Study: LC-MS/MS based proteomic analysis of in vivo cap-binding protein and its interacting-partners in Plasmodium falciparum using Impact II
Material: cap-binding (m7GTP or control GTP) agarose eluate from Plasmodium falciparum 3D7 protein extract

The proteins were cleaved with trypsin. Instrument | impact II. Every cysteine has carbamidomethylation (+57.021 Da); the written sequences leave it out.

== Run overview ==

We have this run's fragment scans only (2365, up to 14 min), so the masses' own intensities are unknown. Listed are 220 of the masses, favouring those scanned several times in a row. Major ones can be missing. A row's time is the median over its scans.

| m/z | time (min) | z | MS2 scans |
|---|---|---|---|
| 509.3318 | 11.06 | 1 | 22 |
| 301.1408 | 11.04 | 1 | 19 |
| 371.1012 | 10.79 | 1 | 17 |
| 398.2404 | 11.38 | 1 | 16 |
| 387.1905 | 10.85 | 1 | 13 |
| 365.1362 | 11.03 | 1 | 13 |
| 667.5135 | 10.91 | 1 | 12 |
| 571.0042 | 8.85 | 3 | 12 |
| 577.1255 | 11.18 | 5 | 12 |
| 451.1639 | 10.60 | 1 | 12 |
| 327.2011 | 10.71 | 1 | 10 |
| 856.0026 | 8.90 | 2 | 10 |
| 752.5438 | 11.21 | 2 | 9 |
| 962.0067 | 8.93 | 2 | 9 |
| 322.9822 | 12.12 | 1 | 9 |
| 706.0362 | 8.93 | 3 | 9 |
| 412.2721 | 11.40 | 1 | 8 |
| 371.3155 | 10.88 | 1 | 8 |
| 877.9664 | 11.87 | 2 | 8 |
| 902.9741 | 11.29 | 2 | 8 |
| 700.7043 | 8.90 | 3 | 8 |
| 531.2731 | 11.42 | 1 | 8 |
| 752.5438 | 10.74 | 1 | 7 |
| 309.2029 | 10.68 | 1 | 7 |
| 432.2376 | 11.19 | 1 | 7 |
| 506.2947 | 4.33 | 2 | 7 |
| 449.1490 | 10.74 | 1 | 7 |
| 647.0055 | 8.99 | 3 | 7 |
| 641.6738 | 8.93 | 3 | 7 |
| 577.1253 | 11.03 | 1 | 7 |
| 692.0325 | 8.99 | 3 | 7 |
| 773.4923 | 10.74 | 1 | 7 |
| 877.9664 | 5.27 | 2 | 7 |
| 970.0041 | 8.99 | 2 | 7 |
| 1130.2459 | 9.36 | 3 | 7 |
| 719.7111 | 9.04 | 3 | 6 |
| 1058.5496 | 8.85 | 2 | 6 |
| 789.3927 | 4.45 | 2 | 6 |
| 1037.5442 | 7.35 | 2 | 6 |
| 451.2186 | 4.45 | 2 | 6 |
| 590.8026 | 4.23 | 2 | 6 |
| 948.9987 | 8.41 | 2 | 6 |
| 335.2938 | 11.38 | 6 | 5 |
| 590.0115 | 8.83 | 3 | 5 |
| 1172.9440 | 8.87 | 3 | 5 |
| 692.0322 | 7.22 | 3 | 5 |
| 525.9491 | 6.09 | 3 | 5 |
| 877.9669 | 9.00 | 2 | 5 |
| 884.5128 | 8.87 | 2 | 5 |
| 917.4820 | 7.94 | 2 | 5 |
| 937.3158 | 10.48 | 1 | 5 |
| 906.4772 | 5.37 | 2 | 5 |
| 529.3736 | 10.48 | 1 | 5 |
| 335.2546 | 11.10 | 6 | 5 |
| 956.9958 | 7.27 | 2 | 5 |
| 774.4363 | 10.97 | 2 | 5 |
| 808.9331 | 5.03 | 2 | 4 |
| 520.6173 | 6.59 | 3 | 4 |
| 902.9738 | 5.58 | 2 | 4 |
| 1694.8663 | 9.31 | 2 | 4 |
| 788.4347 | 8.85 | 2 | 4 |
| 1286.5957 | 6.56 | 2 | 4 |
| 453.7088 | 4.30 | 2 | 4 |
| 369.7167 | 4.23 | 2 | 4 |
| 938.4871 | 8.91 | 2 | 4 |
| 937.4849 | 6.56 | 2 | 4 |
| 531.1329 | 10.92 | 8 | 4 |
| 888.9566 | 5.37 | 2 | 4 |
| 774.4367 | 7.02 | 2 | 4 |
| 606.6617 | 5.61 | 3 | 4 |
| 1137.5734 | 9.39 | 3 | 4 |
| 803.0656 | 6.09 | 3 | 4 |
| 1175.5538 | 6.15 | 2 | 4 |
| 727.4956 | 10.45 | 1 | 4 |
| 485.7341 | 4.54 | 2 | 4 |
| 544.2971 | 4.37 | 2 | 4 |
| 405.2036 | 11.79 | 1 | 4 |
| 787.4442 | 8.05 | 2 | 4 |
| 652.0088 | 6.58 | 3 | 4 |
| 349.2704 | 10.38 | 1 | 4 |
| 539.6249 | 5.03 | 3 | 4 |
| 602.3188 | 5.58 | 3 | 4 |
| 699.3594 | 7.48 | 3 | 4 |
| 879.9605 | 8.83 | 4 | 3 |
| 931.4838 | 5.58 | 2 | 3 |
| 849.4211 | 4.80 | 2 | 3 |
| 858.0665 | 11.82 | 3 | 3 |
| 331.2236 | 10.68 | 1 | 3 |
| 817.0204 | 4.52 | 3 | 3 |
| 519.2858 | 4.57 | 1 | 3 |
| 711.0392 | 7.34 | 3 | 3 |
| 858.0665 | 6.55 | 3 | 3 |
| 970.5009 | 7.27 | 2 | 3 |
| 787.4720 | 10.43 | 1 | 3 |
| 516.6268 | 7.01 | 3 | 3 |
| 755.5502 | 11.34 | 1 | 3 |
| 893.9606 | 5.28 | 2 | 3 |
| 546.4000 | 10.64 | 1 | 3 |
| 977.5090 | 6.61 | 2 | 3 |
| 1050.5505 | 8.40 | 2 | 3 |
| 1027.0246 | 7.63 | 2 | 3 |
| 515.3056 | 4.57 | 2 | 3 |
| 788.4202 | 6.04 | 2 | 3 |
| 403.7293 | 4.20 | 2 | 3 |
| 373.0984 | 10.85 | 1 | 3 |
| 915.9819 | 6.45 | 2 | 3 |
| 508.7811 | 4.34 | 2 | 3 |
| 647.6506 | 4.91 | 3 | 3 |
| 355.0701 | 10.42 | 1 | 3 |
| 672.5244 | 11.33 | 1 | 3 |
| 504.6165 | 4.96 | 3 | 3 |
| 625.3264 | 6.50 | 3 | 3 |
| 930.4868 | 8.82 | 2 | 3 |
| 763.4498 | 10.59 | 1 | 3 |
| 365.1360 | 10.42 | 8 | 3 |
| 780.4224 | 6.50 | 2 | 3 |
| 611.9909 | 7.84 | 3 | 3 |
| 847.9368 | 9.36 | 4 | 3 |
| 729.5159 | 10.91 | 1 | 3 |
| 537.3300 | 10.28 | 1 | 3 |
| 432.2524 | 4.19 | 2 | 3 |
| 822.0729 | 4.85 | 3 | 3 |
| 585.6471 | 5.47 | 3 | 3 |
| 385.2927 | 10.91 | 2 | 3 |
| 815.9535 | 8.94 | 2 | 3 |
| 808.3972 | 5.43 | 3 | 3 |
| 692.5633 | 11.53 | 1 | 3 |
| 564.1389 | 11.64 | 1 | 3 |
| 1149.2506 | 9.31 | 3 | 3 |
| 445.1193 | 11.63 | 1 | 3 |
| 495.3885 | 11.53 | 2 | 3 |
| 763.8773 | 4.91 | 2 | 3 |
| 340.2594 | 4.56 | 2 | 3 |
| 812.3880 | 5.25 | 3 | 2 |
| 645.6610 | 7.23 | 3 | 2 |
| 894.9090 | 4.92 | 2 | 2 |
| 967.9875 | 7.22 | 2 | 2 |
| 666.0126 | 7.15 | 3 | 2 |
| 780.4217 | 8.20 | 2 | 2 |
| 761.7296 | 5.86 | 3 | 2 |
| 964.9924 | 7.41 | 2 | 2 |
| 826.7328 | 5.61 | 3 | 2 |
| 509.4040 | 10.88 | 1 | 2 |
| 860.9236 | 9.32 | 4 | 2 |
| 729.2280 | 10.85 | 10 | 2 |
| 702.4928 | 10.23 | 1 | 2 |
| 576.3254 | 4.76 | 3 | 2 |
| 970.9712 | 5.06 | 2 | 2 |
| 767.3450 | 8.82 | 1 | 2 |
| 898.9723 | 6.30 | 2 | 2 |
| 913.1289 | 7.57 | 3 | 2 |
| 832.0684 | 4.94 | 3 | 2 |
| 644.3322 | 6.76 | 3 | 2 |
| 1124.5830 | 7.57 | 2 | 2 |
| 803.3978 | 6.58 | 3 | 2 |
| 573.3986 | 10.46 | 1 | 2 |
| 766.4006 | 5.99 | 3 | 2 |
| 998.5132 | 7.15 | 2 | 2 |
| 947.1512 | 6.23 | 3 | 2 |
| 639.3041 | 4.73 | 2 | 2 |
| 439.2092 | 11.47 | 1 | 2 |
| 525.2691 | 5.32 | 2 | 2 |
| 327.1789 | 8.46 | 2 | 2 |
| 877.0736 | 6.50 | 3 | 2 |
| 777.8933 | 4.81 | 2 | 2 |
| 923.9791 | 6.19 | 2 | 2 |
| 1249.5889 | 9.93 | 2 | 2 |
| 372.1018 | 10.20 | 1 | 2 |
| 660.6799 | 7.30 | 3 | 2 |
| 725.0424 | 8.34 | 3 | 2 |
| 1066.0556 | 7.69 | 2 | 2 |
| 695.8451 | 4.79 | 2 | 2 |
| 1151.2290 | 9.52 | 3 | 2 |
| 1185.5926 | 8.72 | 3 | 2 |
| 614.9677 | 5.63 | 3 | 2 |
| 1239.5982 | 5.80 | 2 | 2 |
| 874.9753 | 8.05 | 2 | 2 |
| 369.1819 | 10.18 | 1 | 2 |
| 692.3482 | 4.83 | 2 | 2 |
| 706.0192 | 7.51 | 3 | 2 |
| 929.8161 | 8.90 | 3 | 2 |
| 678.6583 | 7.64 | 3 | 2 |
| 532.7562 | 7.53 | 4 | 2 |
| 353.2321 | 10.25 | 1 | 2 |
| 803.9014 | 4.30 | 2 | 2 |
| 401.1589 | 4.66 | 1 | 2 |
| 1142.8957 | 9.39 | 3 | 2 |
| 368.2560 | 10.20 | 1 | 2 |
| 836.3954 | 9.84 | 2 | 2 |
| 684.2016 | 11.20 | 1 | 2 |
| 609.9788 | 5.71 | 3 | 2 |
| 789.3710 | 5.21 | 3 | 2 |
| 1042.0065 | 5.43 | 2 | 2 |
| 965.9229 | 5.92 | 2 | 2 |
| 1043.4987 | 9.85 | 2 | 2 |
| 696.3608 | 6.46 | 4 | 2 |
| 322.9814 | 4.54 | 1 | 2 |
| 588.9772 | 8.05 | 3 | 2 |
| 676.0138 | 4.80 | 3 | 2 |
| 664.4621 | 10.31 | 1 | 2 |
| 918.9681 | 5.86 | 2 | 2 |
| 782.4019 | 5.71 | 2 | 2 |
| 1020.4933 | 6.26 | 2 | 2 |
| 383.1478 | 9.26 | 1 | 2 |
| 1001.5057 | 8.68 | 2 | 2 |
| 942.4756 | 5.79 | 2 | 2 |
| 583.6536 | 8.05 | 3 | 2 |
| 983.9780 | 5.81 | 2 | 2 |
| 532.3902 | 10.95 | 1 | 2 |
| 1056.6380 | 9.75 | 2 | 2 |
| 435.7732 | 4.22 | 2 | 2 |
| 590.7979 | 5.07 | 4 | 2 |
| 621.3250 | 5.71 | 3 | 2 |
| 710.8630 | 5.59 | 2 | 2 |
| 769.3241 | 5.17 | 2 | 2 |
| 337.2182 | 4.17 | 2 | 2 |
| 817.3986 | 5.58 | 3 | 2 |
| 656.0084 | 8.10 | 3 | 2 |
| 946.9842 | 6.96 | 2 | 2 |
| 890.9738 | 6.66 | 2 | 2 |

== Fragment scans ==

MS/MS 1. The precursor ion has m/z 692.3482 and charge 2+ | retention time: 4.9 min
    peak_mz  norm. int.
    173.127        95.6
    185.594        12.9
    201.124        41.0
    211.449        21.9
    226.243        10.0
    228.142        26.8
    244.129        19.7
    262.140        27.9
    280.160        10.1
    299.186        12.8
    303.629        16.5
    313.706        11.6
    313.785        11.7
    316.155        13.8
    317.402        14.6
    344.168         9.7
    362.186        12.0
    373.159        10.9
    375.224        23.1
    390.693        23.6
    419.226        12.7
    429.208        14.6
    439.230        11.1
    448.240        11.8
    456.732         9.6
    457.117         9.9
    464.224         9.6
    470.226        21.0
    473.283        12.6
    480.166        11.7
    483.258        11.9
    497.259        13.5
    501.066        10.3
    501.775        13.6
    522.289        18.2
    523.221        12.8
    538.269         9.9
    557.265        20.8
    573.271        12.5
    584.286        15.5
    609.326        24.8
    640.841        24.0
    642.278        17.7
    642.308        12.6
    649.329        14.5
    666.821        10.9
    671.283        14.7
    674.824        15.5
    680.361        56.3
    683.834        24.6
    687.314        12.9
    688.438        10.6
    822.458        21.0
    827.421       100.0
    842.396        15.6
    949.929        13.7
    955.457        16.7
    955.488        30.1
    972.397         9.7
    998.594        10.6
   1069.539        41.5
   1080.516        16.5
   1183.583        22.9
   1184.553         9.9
Assignments:
262.14: y2 +DK
375.22: y3 +I
522.29: y4 +F
609.33: y5 +S
680.36: y6 +A
827.42: y7 +F
955.49: y8 +Q
1069.54: y9 +N
1183.58: y10 +N
201.12: b2 +SL
429.21: b4 +NN
557.27: b5 +Q
244.13: y2-H2O
687.31: b6-NH3
173.13: a2
683.83: parent-NH3^2
419.23: internal ASFI
ID: SLNNQFASFIDK (0.99)

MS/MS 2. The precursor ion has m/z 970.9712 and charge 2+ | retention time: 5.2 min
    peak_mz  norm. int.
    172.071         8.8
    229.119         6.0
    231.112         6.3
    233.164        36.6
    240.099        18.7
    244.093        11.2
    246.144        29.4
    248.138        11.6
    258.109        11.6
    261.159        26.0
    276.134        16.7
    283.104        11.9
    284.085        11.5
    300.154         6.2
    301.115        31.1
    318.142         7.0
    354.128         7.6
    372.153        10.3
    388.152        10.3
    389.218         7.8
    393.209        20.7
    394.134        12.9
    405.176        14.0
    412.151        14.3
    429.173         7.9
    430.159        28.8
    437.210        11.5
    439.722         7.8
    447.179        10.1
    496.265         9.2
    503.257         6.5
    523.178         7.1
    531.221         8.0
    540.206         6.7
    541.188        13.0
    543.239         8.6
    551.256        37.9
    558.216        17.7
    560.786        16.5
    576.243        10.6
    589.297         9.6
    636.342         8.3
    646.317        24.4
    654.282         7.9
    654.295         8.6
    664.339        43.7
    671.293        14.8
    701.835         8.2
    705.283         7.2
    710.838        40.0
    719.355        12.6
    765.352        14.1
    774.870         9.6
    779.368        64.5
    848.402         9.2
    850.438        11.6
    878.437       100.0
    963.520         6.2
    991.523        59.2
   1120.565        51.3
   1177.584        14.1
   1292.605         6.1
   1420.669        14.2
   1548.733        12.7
Assignments:
246.14: y2 +IN
393.21: y3 +F
300.15: b3 +LGE
437.21: b4 +H
551.26: b5 +N
664.34: b6 +I
779.37: b7 +D
878.44: b8 +V
439.72: b8^2
991.52: b9 +L
496.27: b9^2
1120.57: b10 +E
560.79: b10^2
1177.58: b11 +G
589.30: b11^2
646.32: b12^2 +N
1420.67: b13 +E
710.84: b13^2
1548.73: b14 +Q
774.87: b14^2
848.40: b15^2 +F
229.12: y2-NH3
701.84: b13-H2O^2
636.34: a6
850.44: a8
963.52: a9
172.07: internal GN
233.16: internal FI-CO
240.10: internal EQ-H2O
244.09: internal NE
248.14: internal QF-CO
258.11: internal EQ
261.16: internal FI
276.13: internal QF
283.10: internal EGN-H2O
301.12: internal EGN
372.15: internal NEQ
389.22: internal QFI
405.18: internal EQF
429.17: internal GNEQ
430.16: internal EGNE
ID: LGEHNIDVLEGNEQFIN (0.99)

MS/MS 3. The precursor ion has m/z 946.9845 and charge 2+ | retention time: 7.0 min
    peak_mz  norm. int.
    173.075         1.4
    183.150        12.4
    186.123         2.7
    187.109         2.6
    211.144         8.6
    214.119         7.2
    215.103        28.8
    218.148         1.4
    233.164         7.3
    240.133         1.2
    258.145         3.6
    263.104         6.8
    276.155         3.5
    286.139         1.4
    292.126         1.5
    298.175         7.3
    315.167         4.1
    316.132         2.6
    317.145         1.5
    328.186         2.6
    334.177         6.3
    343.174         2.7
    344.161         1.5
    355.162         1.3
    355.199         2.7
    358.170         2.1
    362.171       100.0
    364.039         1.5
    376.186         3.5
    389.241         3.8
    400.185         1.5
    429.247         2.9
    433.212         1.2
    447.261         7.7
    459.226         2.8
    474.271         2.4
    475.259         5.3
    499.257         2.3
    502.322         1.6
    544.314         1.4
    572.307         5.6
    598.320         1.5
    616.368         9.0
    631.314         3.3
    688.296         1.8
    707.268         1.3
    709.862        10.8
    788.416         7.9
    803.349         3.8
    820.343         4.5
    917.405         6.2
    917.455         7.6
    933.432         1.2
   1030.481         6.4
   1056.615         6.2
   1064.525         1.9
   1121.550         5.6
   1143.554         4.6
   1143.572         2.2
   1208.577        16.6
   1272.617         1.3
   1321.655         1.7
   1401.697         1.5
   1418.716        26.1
Assignments:
276.16: y2 +EK
389.24: y3 +I
502.32: y4 +L
616.37: y5 +N
788.42: y7 +GD
917.46: y8 +E
459.23: y8^2
1064.53: y9 +F
1121.55: y10 +G
1208.58: y11 +S
1321.66: y12 +I
1418.72: y13 +P
709.86: y13^2
215.10: b2 +VD
362.17: b3 +F
475.26: b4 +I
572.31: b5 +P
258.15: y2-H2O
1401.70: y13-NH3
344.16: b3-H2O
187.11: a2
334.18: a3
447.26: a4
544.31: a5
183.15: internal IP-CO
211.14: internal IP
263.10: internal DF
298.18: internal PIS
355.20: internal PISG
376.19: internal DFI
400.19: internal GDNL
ID: VDFIPISGFEGDNLIEK (0.99)

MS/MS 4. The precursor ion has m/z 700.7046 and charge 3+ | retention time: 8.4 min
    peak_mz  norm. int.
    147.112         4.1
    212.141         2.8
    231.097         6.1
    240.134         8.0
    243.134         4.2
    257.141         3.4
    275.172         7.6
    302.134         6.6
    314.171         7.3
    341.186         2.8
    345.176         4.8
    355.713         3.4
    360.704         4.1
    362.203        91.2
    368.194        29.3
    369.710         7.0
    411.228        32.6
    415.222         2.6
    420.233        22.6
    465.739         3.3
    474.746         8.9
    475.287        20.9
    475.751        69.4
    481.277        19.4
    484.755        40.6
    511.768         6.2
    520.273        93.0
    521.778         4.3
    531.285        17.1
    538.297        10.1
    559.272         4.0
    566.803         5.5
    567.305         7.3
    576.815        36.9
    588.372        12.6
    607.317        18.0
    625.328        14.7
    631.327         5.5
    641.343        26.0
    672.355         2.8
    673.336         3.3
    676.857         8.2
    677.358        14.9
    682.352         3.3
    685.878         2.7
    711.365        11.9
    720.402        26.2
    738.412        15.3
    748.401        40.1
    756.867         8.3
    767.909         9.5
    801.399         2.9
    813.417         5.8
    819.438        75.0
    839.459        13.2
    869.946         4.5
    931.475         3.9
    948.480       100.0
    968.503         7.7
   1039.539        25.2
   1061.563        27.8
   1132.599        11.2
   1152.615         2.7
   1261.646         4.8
Assignments:
147.11: y1 +K
275.17: y2 +Q
362.20: y3 +S
475.29: y4 +L
588.37: y5 +L
748.40: y6 +C
819.44: y7 +A
948.48: y8 +E
474.75: y8^2
1061.56: y9 +I
531.29: y9^2
1132.60: y10 +A
566.80: y10^2
1261.65: y11 +E
631.33: y11^2
240.13: b2 +[Delta:H(2)C(2)]-VN
368.19: b3 +Q
481.28: b4 +I
538.30: b5 +G
625.33: b6 +S
738.41: b7 +I
839.46: b8 +T
968.50: b9 +E
1039.54: b10 +A
1152.62: b11 +I
345.18: y3-NH3
465.74: y8-H2O^2
673.34: y12-NH3^2
607.32: b6-H2O
720.40: b7-H2O
212.14: a2
231.10: internal TE
243.13: internal IE
302.13: internal TEA
314.17: internal EAI
567.31: y10^2 13C
ID: [Delta:H(2)C(2)]-VNQIGSITEAIEACLLSQK (0.65)

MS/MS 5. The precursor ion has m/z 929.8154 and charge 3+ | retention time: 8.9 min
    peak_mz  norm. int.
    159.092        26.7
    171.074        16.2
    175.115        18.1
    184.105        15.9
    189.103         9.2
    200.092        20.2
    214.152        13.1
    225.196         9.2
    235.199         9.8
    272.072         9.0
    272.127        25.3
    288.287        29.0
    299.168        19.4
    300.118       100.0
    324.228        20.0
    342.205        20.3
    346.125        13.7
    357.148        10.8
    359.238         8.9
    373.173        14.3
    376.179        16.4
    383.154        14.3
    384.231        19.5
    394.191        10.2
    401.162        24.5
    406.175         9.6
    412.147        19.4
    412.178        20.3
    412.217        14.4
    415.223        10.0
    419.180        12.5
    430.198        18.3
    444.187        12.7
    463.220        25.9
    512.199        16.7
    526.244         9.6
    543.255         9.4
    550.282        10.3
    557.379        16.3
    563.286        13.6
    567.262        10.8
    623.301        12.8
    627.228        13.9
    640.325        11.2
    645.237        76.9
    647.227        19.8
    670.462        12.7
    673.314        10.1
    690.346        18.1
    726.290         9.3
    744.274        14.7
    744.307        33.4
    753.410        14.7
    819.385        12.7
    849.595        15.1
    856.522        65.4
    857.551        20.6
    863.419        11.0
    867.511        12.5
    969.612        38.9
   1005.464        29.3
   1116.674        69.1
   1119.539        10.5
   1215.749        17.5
Assignments:
376.18: y3 +DNK
463.22: y4 +S
690.35: y6 +QV
819.39: y7 +E
1005.46: y8 +W
342.21: b3 +IDL
640.33: b6 +SNP
753.41: b7 +L
673.31: y6-NH3
526.24: b5-NH3
623.30: b6-NH3
159.09: imm. W
ID: IDLSNPLLLQYNWVIWEQVSDNK (0.90)

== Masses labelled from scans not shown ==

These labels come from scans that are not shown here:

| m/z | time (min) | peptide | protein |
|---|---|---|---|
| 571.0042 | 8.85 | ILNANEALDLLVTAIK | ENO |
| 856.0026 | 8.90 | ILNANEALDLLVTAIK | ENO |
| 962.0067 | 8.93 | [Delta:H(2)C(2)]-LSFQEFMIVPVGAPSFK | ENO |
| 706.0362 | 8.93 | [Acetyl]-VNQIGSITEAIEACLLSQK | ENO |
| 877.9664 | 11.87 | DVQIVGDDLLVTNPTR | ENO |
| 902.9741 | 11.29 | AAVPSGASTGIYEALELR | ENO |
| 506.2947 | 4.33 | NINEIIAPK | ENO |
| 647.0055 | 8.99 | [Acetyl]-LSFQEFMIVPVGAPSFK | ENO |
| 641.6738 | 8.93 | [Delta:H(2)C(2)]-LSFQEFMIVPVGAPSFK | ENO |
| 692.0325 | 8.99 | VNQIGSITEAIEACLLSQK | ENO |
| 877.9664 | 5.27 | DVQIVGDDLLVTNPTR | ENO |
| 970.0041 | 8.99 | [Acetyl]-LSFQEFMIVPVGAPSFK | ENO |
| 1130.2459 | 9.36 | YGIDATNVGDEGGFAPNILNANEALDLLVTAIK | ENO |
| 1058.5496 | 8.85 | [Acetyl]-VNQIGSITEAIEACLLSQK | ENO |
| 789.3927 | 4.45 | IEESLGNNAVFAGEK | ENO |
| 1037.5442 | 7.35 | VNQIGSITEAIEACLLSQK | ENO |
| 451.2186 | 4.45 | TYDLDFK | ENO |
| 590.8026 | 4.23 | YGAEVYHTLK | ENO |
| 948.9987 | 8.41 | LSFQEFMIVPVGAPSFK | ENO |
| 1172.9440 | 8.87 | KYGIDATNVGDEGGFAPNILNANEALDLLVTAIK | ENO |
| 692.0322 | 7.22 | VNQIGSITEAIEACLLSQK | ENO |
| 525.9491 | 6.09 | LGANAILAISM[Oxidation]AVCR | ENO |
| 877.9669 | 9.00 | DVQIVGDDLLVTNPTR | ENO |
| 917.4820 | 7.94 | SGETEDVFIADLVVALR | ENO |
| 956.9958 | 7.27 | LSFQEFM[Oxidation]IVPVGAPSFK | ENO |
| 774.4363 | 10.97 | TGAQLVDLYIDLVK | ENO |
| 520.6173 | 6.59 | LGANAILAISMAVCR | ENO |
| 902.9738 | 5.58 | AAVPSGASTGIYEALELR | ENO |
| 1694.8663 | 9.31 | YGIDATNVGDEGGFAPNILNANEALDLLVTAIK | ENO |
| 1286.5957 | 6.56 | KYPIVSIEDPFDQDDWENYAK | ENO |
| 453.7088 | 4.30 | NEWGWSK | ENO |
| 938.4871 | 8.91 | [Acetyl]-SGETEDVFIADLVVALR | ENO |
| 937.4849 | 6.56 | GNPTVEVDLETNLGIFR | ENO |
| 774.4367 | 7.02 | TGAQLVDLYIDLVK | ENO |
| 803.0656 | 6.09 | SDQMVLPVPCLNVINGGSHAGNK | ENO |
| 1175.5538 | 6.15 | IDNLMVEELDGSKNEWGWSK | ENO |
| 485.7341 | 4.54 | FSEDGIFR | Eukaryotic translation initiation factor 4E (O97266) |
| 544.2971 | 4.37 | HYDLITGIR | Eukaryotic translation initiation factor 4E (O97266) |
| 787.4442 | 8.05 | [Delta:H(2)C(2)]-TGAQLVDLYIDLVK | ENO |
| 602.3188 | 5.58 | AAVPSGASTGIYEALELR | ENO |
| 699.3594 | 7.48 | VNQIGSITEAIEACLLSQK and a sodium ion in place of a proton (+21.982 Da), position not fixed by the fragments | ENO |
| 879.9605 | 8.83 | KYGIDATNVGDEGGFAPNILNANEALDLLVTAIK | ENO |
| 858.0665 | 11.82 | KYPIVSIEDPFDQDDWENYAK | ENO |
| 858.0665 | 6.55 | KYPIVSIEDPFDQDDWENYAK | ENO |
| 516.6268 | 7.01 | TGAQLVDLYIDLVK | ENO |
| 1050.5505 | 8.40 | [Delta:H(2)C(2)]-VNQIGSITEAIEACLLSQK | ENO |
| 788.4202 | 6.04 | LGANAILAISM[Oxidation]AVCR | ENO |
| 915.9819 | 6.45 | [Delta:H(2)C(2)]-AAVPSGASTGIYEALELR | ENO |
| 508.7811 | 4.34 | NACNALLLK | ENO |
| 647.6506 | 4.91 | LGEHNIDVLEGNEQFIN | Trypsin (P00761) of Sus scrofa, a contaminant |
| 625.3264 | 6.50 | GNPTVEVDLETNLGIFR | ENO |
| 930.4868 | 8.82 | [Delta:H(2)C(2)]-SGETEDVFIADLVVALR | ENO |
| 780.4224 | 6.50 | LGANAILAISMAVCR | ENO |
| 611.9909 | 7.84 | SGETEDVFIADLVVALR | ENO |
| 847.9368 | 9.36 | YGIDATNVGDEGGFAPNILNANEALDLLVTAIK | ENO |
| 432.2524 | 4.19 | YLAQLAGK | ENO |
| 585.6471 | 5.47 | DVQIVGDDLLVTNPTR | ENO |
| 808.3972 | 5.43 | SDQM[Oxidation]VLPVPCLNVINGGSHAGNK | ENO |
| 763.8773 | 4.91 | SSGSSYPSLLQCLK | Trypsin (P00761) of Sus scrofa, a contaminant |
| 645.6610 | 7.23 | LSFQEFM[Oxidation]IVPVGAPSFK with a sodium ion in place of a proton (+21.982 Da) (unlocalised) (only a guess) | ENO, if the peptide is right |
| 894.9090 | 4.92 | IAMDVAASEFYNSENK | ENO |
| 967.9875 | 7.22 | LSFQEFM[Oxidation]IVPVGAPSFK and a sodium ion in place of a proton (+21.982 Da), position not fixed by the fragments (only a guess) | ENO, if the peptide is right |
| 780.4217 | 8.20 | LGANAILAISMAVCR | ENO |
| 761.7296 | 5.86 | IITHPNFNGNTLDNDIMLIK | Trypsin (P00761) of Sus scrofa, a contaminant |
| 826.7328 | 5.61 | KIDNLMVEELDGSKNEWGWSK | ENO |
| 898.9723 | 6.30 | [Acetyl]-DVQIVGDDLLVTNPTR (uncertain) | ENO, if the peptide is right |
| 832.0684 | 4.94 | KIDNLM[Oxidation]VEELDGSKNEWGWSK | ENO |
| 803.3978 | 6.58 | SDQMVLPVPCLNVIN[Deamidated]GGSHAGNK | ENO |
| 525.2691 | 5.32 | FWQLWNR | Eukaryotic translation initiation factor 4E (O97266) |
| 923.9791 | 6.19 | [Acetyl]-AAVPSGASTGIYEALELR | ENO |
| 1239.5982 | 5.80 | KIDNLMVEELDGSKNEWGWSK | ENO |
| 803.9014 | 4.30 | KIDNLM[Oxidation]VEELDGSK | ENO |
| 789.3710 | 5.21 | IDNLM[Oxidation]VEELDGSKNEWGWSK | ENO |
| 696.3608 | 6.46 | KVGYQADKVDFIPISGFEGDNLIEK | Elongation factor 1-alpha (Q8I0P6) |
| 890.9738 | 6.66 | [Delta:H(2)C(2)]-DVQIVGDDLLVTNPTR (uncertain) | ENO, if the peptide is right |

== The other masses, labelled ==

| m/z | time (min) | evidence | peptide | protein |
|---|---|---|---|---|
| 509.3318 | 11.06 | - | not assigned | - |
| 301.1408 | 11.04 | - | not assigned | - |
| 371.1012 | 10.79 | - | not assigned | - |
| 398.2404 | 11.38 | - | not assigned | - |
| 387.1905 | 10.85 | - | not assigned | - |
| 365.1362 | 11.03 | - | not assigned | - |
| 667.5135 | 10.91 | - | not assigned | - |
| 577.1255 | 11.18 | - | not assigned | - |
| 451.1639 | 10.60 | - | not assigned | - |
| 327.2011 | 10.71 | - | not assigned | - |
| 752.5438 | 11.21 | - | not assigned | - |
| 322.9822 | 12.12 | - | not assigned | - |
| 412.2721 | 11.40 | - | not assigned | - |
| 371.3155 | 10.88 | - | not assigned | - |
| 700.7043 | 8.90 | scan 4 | [Delta:H(2)C(2)]-VNQIGSITEAIEACLLSQK (uncertain) | ENO, if the peptide is right |
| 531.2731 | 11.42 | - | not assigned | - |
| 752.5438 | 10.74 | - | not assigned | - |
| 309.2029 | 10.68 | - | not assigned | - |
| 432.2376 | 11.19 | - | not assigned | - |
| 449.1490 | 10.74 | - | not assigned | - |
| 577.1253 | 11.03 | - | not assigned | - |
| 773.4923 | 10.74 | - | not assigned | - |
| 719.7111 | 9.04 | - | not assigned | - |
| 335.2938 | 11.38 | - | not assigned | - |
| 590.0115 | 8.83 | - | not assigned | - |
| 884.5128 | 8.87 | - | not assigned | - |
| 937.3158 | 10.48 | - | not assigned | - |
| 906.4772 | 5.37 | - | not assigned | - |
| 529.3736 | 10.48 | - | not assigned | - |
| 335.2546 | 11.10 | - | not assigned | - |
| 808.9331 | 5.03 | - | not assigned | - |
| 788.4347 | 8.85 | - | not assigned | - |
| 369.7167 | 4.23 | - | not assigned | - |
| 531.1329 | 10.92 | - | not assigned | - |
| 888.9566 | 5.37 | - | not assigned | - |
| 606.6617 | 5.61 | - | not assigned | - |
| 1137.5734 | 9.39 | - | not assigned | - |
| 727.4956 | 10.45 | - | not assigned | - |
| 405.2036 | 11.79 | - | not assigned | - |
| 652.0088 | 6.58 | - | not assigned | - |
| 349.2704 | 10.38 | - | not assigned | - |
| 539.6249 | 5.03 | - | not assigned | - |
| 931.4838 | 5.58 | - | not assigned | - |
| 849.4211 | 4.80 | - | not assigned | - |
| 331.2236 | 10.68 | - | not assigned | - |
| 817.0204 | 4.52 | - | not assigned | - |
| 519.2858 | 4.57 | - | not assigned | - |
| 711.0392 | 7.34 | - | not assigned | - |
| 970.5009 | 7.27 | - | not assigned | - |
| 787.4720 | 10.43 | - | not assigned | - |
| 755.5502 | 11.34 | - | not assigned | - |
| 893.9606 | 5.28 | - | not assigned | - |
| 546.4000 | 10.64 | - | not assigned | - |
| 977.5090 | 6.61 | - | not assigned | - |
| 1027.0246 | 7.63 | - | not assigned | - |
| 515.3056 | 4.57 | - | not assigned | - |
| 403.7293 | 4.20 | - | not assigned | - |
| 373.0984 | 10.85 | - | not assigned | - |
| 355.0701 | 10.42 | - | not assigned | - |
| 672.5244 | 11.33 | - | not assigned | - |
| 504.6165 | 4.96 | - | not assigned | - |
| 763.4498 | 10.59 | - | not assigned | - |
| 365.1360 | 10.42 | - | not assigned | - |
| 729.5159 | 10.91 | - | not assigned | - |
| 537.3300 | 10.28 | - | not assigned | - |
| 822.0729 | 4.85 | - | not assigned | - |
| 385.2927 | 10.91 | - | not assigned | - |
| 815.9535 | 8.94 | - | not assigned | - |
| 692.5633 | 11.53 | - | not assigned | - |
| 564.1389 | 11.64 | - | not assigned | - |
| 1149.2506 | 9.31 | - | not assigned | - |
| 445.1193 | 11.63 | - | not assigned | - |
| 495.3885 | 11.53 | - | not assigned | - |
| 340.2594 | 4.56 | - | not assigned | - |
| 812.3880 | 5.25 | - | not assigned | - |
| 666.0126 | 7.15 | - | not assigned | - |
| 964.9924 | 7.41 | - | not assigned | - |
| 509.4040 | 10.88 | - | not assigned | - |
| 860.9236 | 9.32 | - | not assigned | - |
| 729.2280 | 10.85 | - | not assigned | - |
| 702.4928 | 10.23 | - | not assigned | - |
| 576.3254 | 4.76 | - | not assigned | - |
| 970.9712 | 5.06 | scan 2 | LGEHNIDVLEGNEQFIN | Trypsin (P00761) of Sus scrofa, a contaminant |
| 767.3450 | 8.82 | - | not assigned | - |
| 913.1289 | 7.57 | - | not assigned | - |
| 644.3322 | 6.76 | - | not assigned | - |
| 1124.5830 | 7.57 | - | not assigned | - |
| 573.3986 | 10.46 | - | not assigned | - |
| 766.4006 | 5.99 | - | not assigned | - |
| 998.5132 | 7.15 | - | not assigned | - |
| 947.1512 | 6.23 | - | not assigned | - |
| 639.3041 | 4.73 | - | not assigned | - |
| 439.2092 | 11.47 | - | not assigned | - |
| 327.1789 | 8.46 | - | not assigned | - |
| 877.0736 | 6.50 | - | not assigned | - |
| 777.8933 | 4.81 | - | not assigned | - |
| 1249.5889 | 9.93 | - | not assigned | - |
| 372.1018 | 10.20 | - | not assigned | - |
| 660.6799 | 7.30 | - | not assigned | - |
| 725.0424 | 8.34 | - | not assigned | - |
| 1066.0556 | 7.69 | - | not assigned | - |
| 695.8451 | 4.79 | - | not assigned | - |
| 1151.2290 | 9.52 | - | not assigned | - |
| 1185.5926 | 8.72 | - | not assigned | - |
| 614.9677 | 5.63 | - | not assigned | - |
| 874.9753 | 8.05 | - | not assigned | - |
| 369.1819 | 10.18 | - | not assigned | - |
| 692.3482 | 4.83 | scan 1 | SLNNQFASFIDK | KRT1 of Homo sapiens (or a close relative), a contaminant |
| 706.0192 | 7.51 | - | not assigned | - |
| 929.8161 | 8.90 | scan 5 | IDLSNPLLLQYNWVIWEQVSDNK | Eukaryotic translation initiation factor 4E (O97266) |
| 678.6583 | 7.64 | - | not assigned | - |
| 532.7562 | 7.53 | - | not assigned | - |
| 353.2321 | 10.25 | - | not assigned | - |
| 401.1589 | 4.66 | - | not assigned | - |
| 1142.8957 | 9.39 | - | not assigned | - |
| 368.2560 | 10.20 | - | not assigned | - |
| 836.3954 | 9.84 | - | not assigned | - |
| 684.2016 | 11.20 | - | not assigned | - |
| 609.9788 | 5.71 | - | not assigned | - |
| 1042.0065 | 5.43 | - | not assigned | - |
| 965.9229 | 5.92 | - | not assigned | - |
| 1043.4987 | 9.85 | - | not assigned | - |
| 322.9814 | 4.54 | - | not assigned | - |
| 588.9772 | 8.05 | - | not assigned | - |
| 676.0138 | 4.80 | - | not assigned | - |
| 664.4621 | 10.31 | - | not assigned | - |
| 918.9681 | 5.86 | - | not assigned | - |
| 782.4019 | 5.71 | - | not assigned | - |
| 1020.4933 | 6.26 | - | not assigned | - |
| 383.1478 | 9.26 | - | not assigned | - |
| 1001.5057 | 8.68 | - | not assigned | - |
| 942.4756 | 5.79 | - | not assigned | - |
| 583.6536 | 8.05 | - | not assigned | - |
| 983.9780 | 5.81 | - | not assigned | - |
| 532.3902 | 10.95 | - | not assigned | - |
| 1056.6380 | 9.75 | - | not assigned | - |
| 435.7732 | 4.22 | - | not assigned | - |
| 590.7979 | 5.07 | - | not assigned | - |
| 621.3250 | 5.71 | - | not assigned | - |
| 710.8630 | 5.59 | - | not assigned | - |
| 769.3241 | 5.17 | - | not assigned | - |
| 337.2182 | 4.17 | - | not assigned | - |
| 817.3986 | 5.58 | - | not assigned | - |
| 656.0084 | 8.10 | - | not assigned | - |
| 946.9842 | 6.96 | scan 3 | VDFIPISGFEGDNLIEK | Elongation factor 1-alpha (Q8I0P6) |

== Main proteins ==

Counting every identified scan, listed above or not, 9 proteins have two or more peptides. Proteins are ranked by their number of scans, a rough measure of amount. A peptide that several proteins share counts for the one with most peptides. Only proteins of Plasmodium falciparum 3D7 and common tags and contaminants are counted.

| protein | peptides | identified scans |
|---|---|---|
| Enolase (ENO, Q8IJN7) | 31 | 347 |
| Elongation factor 1-alpha (PF3D7_1357000, Q8I0P6) | 13 | 27 |
| Trypsin (P00761, Sus scrofa), a common contaminant | 7 | 20 |
| Eukaryotic translation initiation factor 4E (PF3D7_0315100, O97266) | 9 | 18 |
| Citrate synthase (PF3D7_1022500, Q8I6U7) | 6 | 10 |
| GYF domain-containing protein (PF3D7_0604500, C6KSP3) | 3 | 4 |
| Keratin, type II cytoskeletal 1 (KRT1, P04264, Homo sapiens), a common contaminant | 2 | 3 |
| RNA helicase (PF3D7_1445900, Q8IL13) | 2 | 2 |
| Large ribosomal subunit protein uL4 (PF3D7_0507100, Q8I431) | 2 | 2 |